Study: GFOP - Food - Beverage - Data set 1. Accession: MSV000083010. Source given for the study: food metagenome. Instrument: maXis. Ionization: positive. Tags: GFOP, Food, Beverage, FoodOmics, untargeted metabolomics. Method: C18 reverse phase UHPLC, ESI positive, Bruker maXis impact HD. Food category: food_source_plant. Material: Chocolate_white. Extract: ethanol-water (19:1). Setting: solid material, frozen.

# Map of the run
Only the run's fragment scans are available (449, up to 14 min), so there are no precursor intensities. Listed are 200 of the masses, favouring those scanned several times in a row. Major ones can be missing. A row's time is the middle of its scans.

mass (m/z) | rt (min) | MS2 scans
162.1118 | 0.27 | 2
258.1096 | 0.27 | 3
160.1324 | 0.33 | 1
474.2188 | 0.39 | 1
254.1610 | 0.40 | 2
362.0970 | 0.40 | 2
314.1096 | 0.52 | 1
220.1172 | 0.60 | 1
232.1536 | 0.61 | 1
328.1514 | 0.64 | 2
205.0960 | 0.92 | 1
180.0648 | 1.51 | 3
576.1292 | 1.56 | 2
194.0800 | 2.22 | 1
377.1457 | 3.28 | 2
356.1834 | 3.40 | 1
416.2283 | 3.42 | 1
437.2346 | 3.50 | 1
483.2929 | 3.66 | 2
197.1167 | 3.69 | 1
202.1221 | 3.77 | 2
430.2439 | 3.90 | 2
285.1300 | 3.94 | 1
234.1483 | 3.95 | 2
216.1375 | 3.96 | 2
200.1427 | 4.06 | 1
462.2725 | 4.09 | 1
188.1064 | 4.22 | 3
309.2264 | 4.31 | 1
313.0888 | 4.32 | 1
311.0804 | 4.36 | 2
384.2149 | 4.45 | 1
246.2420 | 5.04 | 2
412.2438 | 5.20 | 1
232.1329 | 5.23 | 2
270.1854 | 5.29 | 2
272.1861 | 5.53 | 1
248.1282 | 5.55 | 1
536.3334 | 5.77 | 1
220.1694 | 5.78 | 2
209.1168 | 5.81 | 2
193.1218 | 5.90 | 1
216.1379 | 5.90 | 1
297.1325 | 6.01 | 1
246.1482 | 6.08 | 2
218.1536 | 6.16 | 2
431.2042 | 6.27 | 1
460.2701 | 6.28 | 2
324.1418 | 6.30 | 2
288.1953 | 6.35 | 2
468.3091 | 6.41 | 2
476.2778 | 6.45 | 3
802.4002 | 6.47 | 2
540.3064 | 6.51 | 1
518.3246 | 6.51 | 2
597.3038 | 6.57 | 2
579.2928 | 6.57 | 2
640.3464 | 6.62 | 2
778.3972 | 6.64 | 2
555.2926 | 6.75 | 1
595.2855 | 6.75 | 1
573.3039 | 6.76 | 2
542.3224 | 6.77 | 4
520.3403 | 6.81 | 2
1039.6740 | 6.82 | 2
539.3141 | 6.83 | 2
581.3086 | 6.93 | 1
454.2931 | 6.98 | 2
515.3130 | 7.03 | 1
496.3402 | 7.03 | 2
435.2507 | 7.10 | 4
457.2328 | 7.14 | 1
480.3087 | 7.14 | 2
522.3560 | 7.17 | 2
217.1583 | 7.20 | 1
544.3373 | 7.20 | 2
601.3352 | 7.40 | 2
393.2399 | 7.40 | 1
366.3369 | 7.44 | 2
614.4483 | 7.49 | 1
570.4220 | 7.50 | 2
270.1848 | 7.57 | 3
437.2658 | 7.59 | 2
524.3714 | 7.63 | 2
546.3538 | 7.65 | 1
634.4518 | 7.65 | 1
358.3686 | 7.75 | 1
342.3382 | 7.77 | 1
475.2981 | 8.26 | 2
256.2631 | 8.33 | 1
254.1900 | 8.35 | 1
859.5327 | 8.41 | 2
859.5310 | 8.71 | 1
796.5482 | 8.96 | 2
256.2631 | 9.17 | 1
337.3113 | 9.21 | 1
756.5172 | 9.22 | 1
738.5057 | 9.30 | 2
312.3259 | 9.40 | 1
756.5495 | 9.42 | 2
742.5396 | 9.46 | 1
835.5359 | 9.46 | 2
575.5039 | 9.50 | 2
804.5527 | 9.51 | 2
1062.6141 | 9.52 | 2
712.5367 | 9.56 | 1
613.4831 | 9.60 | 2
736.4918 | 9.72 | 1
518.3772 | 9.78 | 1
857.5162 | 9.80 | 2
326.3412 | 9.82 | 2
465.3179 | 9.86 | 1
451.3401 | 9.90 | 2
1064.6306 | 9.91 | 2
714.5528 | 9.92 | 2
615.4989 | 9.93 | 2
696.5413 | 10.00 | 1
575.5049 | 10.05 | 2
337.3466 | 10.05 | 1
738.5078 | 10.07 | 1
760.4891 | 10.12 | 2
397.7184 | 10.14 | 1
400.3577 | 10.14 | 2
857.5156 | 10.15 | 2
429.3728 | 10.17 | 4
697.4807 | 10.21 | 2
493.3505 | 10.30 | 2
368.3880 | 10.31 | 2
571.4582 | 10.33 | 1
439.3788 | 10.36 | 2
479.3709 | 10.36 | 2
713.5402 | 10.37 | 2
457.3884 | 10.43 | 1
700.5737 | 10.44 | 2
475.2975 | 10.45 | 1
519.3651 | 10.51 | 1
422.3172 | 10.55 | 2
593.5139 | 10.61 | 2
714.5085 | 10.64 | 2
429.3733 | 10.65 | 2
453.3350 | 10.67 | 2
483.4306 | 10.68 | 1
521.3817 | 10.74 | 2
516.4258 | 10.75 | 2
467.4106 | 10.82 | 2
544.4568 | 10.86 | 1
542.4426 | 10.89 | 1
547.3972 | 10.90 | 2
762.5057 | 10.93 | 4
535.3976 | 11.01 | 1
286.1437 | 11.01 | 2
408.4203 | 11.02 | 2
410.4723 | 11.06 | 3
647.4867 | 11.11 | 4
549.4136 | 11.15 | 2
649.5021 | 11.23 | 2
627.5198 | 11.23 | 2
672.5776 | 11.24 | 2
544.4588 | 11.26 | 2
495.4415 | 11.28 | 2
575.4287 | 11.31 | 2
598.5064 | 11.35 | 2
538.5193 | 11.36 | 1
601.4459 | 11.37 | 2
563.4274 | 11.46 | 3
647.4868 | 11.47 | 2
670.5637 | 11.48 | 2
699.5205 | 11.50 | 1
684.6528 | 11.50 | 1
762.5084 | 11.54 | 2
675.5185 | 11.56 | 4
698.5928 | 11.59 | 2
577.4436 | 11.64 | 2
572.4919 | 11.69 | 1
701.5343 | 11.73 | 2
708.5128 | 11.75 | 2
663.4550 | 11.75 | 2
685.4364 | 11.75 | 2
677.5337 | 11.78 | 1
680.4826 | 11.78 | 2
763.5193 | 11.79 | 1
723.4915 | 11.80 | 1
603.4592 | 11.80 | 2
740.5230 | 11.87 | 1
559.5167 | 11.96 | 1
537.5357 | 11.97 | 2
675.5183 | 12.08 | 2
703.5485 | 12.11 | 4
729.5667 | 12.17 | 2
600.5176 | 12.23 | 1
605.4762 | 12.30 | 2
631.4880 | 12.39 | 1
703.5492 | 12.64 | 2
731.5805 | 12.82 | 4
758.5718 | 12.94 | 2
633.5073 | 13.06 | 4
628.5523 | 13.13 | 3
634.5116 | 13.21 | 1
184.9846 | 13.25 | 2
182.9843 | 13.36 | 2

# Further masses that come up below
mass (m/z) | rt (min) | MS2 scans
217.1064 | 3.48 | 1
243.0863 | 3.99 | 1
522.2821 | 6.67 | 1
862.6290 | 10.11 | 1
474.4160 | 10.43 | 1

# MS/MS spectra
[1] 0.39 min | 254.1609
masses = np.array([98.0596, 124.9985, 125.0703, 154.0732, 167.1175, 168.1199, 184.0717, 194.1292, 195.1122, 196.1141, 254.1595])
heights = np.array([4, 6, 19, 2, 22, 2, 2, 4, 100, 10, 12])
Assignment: [M+H]+ of C11H19N5O2; a weak lead is Verpacamide A, NC(N)=NCCCC1NC(=O)C2CCCN2C1=O or something close to it. (p = 0.68). Likely class: Carboxylic acids and derivatives.
Annotated peaks: 98.0596 C5H8NO+ | 125.0703 C6H9N2O+ | 167.1175 C9H15N2O+ (C2H5N3O lost) | 195.1122 C10H15N2O2+ (CH5N3 lost) | 254.1595 precursor

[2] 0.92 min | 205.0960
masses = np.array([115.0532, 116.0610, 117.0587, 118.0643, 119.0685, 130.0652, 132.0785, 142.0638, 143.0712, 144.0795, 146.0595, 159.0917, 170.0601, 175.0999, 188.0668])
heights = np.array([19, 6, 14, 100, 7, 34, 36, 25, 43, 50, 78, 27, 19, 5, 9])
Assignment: Level 2: Tryptophan | C11H12N2O2 | [M+H]+ | NC(Cc1c[nH]c2ccccc12)C(=O)O.
Annotated peaks: 115.0532 C9H7+ (C2H6N2O2 lost) | 118.0643 C8H8N+ (piece *c1c[nH]c2ccccc12) | 130.0652 C9H8N+ indolylmethyl (quinolinium) | 142.0638 C10H8N+ (CH5NO2 lost) | 144.0795 C10H10N+ (CH3NO2 lost) | 146.0595 C9H8NO+ (C2H5NO lost) | 159.0917 C10H11N2+ tryptophan immonium | 170.0601 C11H8NO+ (H2O + NH3 lost)

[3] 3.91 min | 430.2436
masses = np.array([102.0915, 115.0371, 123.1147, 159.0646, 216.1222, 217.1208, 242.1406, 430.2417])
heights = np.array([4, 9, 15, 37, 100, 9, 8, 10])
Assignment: [M+H]+ of C21H35NO8, probably COC(=O)CCC(=O)OCCN1C(C)(C)CC(OC(=O)CCC(=O)OC)CC1(C)C. (p = 0.78). Likely class: Carboxylic acids and derivatives.
Ranked candidates for C21H35NO8 [M+H]+: COC(=O)CCC(=O)OCCN1C(C)(C)CC(OC(=O)CCC(=O)OC)CC1(C)C (0.78) | none of these (0.22)
Annotated peaks: 102.0915 C5H12NO+ | 159.0646 C7H11O4+ (piece *CCOC(=O)CCC(=O)OC) | 216.1222 C10H18NO4+ | 217.1208 C14H17O2+ | 430.2417 precursor

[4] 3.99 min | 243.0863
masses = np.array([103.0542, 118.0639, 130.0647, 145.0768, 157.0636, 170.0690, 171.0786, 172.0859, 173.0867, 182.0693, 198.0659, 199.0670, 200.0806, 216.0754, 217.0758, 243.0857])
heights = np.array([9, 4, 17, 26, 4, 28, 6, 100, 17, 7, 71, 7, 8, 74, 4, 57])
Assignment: lumichrome, C12H10N4O2, [M+H]+, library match (level 2). SMILES Cc1cc2nc3[nH]c(=O)[nH]c(=O)c3nc2cc1C.
Annotated peaks: 103.0542 C8H7+ | 118.0639 C8H8N+ | 130.0647 C9H8N+ | 172.0859 C10H10N3+ (C2HNO2 lost) | 182.0693 C11H8N3+ (CH3NO2 lost) | 198.0659 C11H8N3O+ (CH3NO lost) | 200.0806 C11H10N3O+ (HNCO lost) | 216.0754 C11H10N3O2+ (HCN lost) | 243.0857 precursor

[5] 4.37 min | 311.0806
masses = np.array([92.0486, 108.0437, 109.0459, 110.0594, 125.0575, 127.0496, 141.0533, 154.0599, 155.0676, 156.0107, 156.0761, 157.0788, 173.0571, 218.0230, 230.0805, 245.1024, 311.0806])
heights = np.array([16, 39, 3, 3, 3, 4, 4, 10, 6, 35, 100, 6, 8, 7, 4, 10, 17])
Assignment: Sulfadimethoxine, C12H14N4O4S, [M+H]+, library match (level 2). SMILES COc1cc(NS(=O)(=O)c2ccc(N)cc2)nc(OC)n1 Ambiguous: Sulfadoxine (COc1ncnc(NS(=O)(=O)c2ccc(N)cc2)c1OC) fits too. Compound class: Benzenoids > Benzene and substituted derivatives.
Annotated peaks: 92.0486 C6H6N+ | 108.0437 C6H6NO+ | 110.0594 C6H8NO+ | 127.0496 C5H7N2O2+ | 141.0533 C7H9O3+ | 154.0599 C6H8N3O2+ | 156.0107 C6H6NO2S+ | 156.0761 C6H10N3O2+ | 218.0230 C6H8N3O4S+ (C6H7N lost) | 245.1024 C12H13N4O2+ (H2O2S lost) | 311.0806 precursor

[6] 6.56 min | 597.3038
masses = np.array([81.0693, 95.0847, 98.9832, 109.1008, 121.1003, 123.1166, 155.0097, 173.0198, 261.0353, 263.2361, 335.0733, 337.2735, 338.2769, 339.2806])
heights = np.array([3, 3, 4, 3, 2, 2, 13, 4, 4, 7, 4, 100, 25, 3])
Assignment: Tentatively the lipid LPI 18:2 (C27H49O12P, [M+H]+). (p = 0.67).
Annotated peaks: 98.9832 H4O4P+ | 155.0097 C3H8O5P+ | 173.0198 C3H10O6P+ | 261.0353 C6H14O9P+ | 263.2361 C18H31O+ | 335.0733 C9H20O11P+ | 337.2735 C21H37O3+

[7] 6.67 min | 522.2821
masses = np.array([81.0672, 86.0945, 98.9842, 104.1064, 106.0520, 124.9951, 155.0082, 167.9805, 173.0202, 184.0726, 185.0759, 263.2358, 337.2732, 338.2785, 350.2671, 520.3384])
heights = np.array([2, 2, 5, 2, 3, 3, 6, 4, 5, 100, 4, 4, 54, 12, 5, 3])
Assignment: Tentatively the lipid LPS 18:2 (C24H44NO9P, [M+H]+). (p = 0.65).
Annotated peaks: 98.9842 H4O4P+ | 173.0202 C3H10O6P+ | 184.0726 C5H15NO4P+ | 337.2732 C21H37O3+ | 350.2671 C21H36NO3+

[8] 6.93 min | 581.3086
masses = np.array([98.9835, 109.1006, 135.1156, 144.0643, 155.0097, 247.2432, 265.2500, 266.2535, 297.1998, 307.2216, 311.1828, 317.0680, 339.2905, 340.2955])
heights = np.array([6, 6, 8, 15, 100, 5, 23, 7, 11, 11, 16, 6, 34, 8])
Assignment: Tentatively the lipid LPI 18:1 (C27H51O12P, [M+H-H2O]+). (p = 0.52).
Annotated peaks: 98.9835 H4O4P+ | 109.1006 C8H13+ | 135.1156 C10H15+ | 155.0097 C3H8O5P+ | 265.2500 C18H33O+ | 311.1828 C17H27O5+

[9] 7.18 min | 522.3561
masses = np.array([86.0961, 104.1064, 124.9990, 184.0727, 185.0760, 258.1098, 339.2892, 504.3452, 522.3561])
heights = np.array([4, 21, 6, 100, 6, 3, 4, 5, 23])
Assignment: Fragments are those of a lysophosphatidylcholine. Mass fits LPC 18:1, C26H52NO7P, as [M+H]+.
Annotated peaks: 104.1064 C5H14NO+ | 124.9990 C2H6O4P+ | 184.0727 C5H15NO4P+ | 339.2892 C21H39O3+ | 504.3452 C26H51NO6P+ (H2O lost) | 522.3561 precursor

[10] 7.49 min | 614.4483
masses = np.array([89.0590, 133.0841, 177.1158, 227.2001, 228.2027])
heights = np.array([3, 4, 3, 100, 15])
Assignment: [M+NH4]+ of C30H60O11; probably CCCCCCCCCCCC(=O)OCCOCCOCCOCCOCCOCCOCCOCCOCCO or a near isomer. (p = 0.72). Likely class: Fatty Acyls.
Annotated peaks: 227.2001 C14H27O2+

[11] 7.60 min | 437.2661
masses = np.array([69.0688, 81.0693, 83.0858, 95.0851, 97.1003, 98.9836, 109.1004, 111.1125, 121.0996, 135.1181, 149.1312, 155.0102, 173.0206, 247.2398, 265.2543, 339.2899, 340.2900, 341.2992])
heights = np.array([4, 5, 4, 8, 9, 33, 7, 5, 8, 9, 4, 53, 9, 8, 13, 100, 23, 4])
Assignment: LPA 18:1, C21H41O7P, [M+H]+ (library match). Double-bond position and branching are not determined. Compound class: lysophosphatidic acid.
Annotated peaks: 81.0693 C6H9+ | 83.0858 C6H11+ | 95.0851 C7H11+ | 97.1003 C7H13+ | 98.9836 H4O4P+ | 109.1004 C8H13+ | 121.0996 C9H13+ | 149.1312 C11H17+ | 155.0102 C3H8O5P+ | 173.0206 C3H10O6P+ | 247.2398 C18H31+ | 339.2899 C21H39O3+ (H3PO4 lost)

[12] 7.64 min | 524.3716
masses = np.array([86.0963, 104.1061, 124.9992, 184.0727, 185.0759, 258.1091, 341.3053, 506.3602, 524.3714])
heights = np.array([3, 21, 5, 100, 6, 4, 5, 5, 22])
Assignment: [M+H]+ of LPC 18:0, C26H54NO7P (rule-based lipid annotation).
Annotated peaks: 104.1061 C5H14NO+ | 124.9992 C2H6O4P+ | 184.0727 C5H15NO4P+ | 506.3602 C26H53NO6P+ (H2O lost) | 524.3714 precursor

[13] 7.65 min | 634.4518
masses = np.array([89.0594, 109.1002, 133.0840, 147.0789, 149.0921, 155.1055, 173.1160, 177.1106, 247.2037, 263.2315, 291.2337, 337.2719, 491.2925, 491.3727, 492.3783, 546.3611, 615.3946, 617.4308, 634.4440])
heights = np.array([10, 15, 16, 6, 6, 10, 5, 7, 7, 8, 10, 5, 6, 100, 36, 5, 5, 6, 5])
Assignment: [M+NH4]+ of C33H60O10, probably Nonoxynol-9, CCCCCCCCCc1ccc(OCCOCCOCCOCCOCCOCCOCCOCCOCCO)cc1. (p = 0.85). Likely class: Phenol ethers.
Ranked candidates for C33H60O10 [M+NH4]+: Nonoxynol-9, CCCCCCCCCc1ccc(OCCOCCOCCOCCOCCOCCOCCOCCOCCO)cc1 (0.85) | none of these (0.15)
Annotated peaks: 89.0594 C4H9O2+ (piece *CCOCCO) | 109.1002 C8H13+ | 147.0789 C10H11O+ | 155.1055 C9H15O2+ | 173.1160 C9H17O3+ | 177.1106 C8H17O4+ (piece *CCOCCOCCOCCO) | 247.2037 C17H27O+ (piece *CCOc1ccc(CCCCCCCCC)cc1) | 337.2719 C21H37O3+ (piece *CCOCCOCCOc1ccc(CCCCCCCCC)cc1) | 491.3727 C30H51O5+ | 546.3611 C28H52NO9+ (C5H12O lost) | 634.4440 precursor

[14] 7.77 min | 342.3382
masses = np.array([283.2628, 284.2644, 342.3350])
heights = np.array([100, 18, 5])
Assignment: [M]+ of C21H44NO2; probably hexadecanoylcholine, CCCCCCCCCCCCCCCC(=O)OCC[N+](C)(C)C or a near isomer. (p = 0.73).
Annotated peaks: 283.2628 C18H35O2+ (C3H9N lost) | 342.3350 precursor

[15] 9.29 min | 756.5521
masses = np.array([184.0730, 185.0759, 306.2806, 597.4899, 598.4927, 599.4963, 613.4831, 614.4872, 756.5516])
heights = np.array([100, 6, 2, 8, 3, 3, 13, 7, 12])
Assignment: Fragments are those of a phosphatidylcholine. Mass fits PC 34:3, C42H78NO8P, as [M+H]+.
Annotated peaks: 184.0730 C5H15NO4P+ | 613.4831 C39H65O5+ | 756.5516 precursor

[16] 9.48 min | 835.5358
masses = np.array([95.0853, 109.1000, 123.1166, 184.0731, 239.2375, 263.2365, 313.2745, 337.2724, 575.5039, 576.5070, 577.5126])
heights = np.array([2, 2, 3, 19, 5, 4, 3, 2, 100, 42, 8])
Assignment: Tentatively the lipid PI 34:2 (C43H79O13P, [M+H]+). (p = 0.64).
Annotated peaks: 575.5039 C37H67O4+

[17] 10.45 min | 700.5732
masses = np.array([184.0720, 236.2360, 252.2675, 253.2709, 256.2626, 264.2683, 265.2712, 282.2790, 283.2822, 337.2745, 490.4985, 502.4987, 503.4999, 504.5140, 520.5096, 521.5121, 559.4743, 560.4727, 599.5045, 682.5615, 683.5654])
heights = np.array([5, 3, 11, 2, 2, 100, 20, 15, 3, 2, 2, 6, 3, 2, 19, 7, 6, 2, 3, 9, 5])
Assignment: Lipid: HexCer 18:1;O2/16:0 (C40H77NO8, [M+H]+). Double-bond positions are not determined.
Annotated peaks: 252.2675 C17H34N+ | 264.2683 C18H34N+ | 282.2790 C18H36NO+ | 502.4987 C34H64NO+ | 520.5096 C34H66NO2+ | 682.5615 C40H76NO7+ (H2O lost)

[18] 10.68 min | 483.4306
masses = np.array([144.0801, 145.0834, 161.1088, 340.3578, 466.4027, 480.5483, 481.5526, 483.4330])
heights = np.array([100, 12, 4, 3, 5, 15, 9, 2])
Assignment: Level 2: Tryptamide 482.4 | C32H54N2O | [M+H]+ | CCCCCCCCCCCCCCCCCCCCCC(=O)NCCc1c[nH]c2ccccc12 The spectrum does not place double bonds or branches. Class: Indoles and derivatives.
Annotated peaks: 144.0801 C10H10N+ | 340.3578 C22H46NO+ | 466.4027 C32H52NO+ (NH3 lost) | 483.4330 precursor

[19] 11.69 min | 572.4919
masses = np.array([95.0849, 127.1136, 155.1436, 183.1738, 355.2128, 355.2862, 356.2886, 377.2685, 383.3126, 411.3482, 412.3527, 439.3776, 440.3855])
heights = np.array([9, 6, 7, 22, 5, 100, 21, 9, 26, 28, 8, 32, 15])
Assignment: Lipid: TG 30:0 (C33H62O6, [M+NH4]+).
Annotated peaks: 95.0849 C7H11+ | 183.1738 C12H23O+ | 383.3126 C23H43O4+ | 439.3776 C27H51O4+ | 440.3855 C30H50NO+

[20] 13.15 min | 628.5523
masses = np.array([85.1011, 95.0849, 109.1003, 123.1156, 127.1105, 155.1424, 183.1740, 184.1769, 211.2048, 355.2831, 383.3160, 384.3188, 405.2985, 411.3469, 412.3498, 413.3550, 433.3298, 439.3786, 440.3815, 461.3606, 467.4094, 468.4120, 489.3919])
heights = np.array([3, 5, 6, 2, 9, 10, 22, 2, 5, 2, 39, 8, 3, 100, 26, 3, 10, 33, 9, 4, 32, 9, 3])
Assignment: [M+NH4]+ of TG 34:0, C37H70O6 (rule-based lipid annotation).
Annotated peaks: 95.0849 C7H11+ | 109.1003 C8H13+ | 127.1105 C8H15O+ | 155.1424 C10H19O+ | 183.1740 C12H23O+ | 211.2048 C14H27O+ | 383.3160 C23H43O4+ | 411.3469 C25H47O4+ | 439.3786 C27H51O4+ | 467.4094 C29H55O4+

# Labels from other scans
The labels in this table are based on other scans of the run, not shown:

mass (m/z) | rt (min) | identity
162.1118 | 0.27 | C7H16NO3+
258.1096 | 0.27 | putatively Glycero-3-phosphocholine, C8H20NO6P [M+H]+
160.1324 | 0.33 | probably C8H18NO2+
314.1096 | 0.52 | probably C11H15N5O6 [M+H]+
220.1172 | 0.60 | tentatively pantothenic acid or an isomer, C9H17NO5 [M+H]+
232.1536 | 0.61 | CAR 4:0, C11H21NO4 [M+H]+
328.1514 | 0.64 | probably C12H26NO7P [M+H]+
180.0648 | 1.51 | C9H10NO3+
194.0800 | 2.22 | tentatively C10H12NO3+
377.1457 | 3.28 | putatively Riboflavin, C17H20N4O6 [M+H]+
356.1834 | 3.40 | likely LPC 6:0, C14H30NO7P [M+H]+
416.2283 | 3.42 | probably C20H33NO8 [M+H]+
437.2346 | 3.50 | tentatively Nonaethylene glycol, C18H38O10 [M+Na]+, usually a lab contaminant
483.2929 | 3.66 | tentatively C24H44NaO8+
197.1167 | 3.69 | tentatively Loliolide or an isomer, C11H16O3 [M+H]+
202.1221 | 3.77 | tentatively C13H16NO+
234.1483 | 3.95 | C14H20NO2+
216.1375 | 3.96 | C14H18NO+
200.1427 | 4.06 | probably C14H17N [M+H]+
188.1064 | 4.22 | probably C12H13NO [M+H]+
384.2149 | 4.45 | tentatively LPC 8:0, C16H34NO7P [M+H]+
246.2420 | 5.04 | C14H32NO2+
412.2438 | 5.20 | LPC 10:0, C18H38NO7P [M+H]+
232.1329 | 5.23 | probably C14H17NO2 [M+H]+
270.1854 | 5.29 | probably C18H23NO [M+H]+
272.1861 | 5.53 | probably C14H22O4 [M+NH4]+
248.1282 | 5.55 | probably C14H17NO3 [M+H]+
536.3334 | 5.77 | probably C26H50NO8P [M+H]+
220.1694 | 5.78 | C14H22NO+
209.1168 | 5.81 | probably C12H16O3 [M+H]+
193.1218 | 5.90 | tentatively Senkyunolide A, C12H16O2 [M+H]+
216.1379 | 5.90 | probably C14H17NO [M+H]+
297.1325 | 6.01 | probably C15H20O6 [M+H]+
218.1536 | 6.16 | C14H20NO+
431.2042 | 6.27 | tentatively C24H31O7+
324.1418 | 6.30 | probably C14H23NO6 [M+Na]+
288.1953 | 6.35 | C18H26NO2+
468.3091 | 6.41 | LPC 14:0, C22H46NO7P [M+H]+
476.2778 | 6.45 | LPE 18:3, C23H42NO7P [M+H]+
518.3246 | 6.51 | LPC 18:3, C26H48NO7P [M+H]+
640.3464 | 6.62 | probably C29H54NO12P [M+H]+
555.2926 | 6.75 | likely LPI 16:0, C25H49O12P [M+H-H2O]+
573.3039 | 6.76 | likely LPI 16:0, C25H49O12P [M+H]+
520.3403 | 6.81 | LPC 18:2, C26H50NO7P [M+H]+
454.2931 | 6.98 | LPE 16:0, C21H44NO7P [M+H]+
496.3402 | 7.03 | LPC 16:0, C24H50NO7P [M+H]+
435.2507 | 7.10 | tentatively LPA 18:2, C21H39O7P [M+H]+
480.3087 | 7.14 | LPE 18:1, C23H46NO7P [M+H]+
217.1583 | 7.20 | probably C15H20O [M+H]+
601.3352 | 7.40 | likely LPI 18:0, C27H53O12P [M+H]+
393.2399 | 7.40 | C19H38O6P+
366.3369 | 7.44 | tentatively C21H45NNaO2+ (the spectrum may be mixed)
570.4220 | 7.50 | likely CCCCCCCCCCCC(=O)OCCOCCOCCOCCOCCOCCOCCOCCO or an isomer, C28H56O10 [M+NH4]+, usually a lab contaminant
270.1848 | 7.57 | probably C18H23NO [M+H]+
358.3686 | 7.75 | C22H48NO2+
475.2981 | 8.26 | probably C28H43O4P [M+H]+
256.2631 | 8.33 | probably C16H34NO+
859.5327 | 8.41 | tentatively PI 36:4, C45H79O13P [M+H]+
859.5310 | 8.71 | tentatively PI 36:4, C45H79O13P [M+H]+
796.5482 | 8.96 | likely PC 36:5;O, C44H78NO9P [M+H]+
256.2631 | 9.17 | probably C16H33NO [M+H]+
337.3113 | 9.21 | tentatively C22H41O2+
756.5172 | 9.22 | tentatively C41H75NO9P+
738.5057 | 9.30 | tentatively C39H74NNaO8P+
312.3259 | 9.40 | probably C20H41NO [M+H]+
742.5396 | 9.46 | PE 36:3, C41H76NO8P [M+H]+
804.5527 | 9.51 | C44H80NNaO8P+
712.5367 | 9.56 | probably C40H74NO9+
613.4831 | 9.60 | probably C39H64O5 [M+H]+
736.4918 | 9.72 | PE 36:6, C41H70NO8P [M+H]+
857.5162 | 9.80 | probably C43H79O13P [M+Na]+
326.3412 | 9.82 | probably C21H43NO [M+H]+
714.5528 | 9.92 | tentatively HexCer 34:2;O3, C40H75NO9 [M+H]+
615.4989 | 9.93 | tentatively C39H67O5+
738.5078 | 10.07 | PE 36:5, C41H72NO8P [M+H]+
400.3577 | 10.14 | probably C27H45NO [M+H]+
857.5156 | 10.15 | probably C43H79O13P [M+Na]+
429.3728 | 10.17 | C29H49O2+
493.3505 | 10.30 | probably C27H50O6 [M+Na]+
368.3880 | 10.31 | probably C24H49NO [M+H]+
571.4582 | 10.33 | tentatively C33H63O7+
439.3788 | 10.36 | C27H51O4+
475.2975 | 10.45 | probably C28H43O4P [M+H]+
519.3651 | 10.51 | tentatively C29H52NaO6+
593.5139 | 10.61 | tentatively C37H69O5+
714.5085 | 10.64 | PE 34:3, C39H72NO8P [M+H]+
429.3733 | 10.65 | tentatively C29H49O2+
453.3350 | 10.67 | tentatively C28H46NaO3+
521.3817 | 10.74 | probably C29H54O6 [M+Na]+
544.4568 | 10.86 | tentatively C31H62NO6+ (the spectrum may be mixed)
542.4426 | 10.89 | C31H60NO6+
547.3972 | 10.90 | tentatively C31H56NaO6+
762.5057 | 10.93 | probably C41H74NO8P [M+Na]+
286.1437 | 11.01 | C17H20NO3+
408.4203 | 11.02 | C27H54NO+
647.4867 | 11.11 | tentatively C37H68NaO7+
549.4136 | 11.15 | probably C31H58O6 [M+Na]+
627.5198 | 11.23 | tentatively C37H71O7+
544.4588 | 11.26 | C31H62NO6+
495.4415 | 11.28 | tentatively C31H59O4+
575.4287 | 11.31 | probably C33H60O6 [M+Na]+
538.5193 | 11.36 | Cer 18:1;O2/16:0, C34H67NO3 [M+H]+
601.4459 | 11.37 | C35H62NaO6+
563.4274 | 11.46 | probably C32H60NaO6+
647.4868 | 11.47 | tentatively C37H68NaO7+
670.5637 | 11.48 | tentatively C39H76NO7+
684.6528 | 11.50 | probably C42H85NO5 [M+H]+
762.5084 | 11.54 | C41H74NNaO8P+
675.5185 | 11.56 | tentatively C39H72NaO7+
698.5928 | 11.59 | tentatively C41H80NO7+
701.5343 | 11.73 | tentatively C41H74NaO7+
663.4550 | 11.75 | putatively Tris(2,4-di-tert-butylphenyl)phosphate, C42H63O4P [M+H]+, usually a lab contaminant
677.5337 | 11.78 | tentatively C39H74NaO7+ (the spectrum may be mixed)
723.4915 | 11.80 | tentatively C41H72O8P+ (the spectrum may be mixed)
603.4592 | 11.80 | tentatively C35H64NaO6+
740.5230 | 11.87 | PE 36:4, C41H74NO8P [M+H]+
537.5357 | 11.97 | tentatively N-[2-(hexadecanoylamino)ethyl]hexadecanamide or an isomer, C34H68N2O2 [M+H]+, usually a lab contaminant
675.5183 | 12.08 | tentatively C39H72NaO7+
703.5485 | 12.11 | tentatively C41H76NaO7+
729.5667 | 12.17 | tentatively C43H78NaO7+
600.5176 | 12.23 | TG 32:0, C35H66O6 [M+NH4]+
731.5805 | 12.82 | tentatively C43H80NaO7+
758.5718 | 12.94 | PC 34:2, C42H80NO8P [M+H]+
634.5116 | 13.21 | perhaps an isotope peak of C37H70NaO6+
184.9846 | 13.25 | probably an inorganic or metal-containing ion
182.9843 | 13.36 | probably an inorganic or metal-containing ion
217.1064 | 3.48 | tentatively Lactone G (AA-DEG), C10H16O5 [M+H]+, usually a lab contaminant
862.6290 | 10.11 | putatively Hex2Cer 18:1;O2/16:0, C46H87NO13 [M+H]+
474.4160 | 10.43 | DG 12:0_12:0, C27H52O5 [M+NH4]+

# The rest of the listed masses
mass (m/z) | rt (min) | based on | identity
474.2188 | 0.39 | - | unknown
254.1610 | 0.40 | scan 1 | tentatively Verpacamide A or an isomer, C11H19N5O2 [M+H]+
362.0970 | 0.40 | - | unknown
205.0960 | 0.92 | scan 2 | putatively Tryptophan, C11H12N2O2 [M+H]+
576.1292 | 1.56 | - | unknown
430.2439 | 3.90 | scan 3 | likely COC(=O)CCC(=O)OCCN1C(C)(C)CC(OC(=O)CCC(=O)OC)CC1(C)C, C21H35NO8 [M+H]+, usually a lab contaminant
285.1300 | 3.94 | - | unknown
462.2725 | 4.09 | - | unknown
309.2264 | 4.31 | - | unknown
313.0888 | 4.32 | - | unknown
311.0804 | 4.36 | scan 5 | putatively Sulfadimethoxine or an isomer, C12H14N4O4S [M+H]+, often an added standard
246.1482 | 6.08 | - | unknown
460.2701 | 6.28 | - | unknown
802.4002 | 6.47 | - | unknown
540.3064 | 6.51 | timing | probably [M+Na]+ of the molecule that gives 518.3246 (LPC 18:3)
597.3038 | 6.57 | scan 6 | tentatively LPI 18:2, C27H49O12P [M+H]+
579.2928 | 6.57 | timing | probably [M+H-H2O]+ of the molecule that gives 597.3038 (tentatively LPI 18:2)
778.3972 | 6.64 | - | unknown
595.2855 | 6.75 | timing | probably [M+Na]+ of the molecule that gives 573.3039 (likely LPI 16:0)
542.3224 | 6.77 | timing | probably [M+Na]+ of the molecule that gives 520.3403 (LPC 18:2)
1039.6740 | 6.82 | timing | probably [2M+H]+ of the molecule that gives 520.3403 (LPC 18:2)
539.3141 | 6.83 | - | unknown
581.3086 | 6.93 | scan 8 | tentatively LPI 18:1, C27H51O12P [M+H-H2O]+
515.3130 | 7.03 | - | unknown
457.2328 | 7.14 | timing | probably [M+Na]+ of the molecule that gives 435.2507 (tentatively LPA 18:2)
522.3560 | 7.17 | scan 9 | LPC 18:1, C26H52NO7P [M+H]+
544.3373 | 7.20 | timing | probably [M+Na]+ of the molecule that gives 522.3560 (LPC 18:1)
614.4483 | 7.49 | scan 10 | likely CCCCCCCCCCCC(=O)OCCOCCOCCOCCOCCOCCOCCOCCOCCO or an isomer, C30H60O11 [M+NH4]+, usually a lab contaminant
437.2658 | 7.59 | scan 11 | putatively LPA 18:1, C21H41O7P [M+H]+
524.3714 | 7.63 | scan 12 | LPC 18:0, C26H54NO7P [M+H]+
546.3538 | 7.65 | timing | probably [M+Na]+ of the molecule that gives 524.3714 (LPC 18:0)
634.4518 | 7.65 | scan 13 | likely Nonoxynol-9, C33H60O10 [M+NH4]+, usually a lab contaminant
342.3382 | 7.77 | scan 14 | likely hexadecanoylcholine or an isomer, C21H44NO2 [M]+
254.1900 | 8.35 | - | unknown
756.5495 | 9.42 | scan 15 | PC 34:3, C42H78NO8P [M+H]+
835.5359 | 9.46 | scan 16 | tentatively PI 34:2, C43H79O13P [M+H]+
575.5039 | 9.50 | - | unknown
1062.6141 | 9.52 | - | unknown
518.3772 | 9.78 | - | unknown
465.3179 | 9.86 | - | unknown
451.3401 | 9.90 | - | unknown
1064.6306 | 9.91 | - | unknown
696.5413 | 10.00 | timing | probably [M+H-H2O]+ of the molecule that gives 714.5528 (tentatively HexCer 34:2;O3)
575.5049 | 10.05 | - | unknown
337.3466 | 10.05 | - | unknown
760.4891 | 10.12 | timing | probably [M+Na]+ of the molecule that gives 738.5078 (PE 36:5)
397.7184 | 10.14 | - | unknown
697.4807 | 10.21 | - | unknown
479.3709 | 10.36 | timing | probably [M+Na]+ of the molecule that gives 474.4160 (DG 12:0_12:0)
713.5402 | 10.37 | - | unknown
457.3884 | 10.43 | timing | probably [M+H]+ of the molecule that gives 474.4160 (DG 12:0_12:0)
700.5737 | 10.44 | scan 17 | HexCer 18:1;O2/16:0, C40H77NO8 [M+H]+
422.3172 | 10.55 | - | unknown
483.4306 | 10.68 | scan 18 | putatively Tryptamide 482.4 or an isomer, C32H54N2O [M+H]+
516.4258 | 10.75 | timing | probably [M+NH4]+ of the molecule that gives 521.3817 (C29H54O6)
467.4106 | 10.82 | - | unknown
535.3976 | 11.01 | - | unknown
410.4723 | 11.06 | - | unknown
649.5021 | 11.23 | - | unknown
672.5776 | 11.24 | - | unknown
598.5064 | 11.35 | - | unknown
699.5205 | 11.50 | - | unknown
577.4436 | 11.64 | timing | probably [M+Na]+ of the molecule that gives 572.4919 (TG 30:0)
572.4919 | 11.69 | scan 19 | TG 30:0, C33H62O6 [M+NH4]+
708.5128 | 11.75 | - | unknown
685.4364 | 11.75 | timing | probably [M+Na]+ of the molecule that gives 663.4550 (putatively Tris(2,4-di-tert-butylphenyl)phosphate), usually a lab contaminant
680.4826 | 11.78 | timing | probably [M+NH4]+ of the molecule that gives 663.4550 (putatively Tris(2,4-di-tert-butylphenyl)phosphate), usually a lab contaminant
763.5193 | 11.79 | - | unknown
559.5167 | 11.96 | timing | probably [M+Na]+ of the molecule that gives 537.5357 (tentatively N-[2-(hexadecanoylamino)ethyl]hexadecanamide or an isomer), usually a lab contaminant
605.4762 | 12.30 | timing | probably [M+Na]+ of the molecule that gives 600.5176 (TG 32:0)
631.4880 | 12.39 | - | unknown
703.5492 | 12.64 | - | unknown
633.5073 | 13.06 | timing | probably [M+Na]+ of the molecule that gives 628.5523 (TG 34:0)
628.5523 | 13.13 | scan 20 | TG 34:0, C37H70O6 [M+NH4]+
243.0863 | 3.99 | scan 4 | putatively lumichrome, C12H10N4O2 [M+H]+
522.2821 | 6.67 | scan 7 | tentatively LPS 18:2, C24H44NO9P [M+H]+

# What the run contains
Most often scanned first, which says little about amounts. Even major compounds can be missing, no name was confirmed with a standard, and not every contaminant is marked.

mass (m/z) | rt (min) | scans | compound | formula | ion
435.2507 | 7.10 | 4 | tentatively LPA 18:2 | C21H39O7P | [M+H]+
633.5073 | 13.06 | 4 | TG 34:0 | C37H70O6 | probably [M+Na]+
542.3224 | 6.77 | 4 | LPC 18:2 | C26H50NO7P | probably [M+Na]+
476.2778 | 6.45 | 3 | LPE 18:3 | C23H42NO7P | [M+H]+
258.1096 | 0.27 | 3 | putatively Glycero-3-phosphocholine | C8H20NO6P | [M+H]+
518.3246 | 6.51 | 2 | LPC 18:3 | C26H48NO7P | [M+H]+
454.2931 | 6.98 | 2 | LPE 16:0 | C21H44NO7P | [M+H]+
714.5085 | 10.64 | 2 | PE 34:3 | C39H72NO8P | [M+H]+
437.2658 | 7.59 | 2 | putatively LPA 18:1 | C21H41O7P | [M+H]+
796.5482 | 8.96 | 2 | likely PC 36:5;O | C44H78NO9P | [M+H]+
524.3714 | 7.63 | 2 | LPC 18:0 | C26H54NO7P | [M+H]+
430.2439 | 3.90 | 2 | likely COC(=O)CCC(=O)OCCN1C(C)(C)CC(OC(=O)CCC(=O)OC)CC1(C)C, usually a lab contaminant | C21H35NO8 | [M+H]+
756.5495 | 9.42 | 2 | PC 34:3 | C42H78NO8P | [M+H]+
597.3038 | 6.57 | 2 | tentatively LPI 18:2 | C27H49O12P | [M+H]+
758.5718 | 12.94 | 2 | PC 34:2 | C42H80NO8P | [M+H]+
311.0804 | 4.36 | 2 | putatively Sulfadimethoxine or an isomer, often an added standard | C12H14N4O4S | [M+H]+
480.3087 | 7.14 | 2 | LPE 18:1 | C23H46NO7P | [M+H]+
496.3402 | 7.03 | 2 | LPC 16:0 | C24H50NO7P | [M+H]+
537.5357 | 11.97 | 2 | tentatively N-[2-(hexadecanoylamino)ethyl]hexadecanamide or an isomer, usually a lab contaminant | C34H68N2O2 | [M+H]+
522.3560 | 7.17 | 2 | LPC 18:1 | C26H52NO7P | [M+H]+
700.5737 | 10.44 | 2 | HexCer 18:1;O2/16:0 | C40H77NO8 | [M+H]+
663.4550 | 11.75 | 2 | putatively Tris(2,4-di-tert-butylphenyl)phosphate, usually a lab contaminant | C42H63O4P | [M+H]+
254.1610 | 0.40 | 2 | tentatively Verpacamide A or an isomer | C11H19N5O2 | [M+H]+
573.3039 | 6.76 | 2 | likely LPI 16:0 | C25H49O12P | [M+H]+
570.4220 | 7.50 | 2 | likely CCCCCCCCCCCC(=O)OCCOCCOCCOCCOCCOCCOCCOCCO or an isomer, usually a lab contaminant | C28H56O10 | [M+NH4]+
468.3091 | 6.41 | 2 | LPC 14:0 | C22H46NO7P | [M+H]+
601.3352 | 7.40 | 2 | likely LPI 18:0 | C27H53O12P | [M+H]+
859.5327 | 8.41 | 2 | tentatively PI 36:4 | C45H79O13P | [M+H]+
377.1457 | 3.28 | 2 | putatively Riboflavin | C17H20N4O6 | [M+H]+
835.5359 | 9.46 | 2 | tentatively PI 34:2 | C43H79O13P | [M+H]+
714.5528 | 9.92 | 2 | tentatively HexCer 34:2;O3 | C40H75NO9 | [M+H]+
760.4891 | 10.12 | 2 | PE 36:5 | C41H72NO8P | probably [M+Na]+
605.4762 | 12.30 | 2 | TG 32:0 | C35H66O6 | probably [M+Na]+
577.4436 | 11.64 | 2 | TG 30:0 | C33H62O6 | probably [M+Na]+
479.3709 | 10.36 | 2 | DG 12:0_12:0 | C27H52O5 | probably [M+Na]+
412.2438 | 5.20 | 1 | LPC 10:0 | C18H38NO7P | [M+H]+
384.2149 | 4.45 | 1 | tentatively LPC 8:0 | C16H34NO7P | [M+H]+
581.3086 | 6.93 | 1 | tentatively LPI 18:1 | C27H51O12P | [M+H-H2O]+
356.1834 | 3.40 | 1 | likely LPC 6:0 | C14H30NO7P | [M+H]+
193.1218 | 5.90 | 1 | tentatively Senkyunolide A | C12H16O2 | [M+H]+
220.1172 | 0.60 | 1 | tentatively pantothenic acid or an isomer | C9H17NO5 | [M+H]+
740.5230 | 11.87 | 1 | PE 36:4 | C41H74NO8P | [M+H]+
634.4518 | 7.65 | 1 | likely Nonoxynol-9, usually a lab contaminant | C33H60O10 | [M+NH4]+
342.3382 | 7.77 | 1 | likely hexadecanoylcholine or an isomer | C21H44NO2 | [M]+
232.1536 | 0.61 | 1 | CAR 4:0 | C11H21NO4 | [M+H]+
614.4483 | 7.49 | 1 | likely CCCCCCCCCCCC(=O)OCCOCCOCCOCCOCCOCCOCCOCCOCCO or an isomer, usually a lab contaminant | C30H60O11 | [M+NH4]+
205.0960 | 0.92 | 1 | putatively Tryptophan | C11H12N2O2 | [M+H]+
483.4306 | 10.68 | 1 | putatively Tryptamide 482.4 or an isomer | C32H54N2O | [M+H]+
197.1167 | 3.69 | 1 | tentatively Loliolide or an isomer | C11H16O3 | [M+H]+
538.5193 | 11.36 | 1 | Cer 18:1;O2/16:0 | C34H67NO3 | [M+H]+
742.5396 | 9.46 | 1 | PE 36:3 | C41H76NO8P | [M+H]+
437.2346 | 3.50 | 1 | tentatively Nonaethylene glycol, usually a lab contaminant | C18H38O10 | [M+Na]+
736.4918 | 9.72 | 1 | PE 36:6 | C41H70NO8P | [M+H]+
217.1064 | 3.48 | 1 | tentatively Lactone G (AA-DEG), usually a lab contaminant | C10H16O5 | [M+H]+
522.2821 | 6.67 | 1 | tentatively LPS 18:2 | C24H44NO9P | [M+H]+
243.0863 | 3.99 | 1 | putatively lumichrome | C12H10N4O2 | [M+H]+
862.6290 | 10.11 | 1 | putatively Hex2Cer 18:1;O2/16:0 | C46H87NO13 | [M+H]+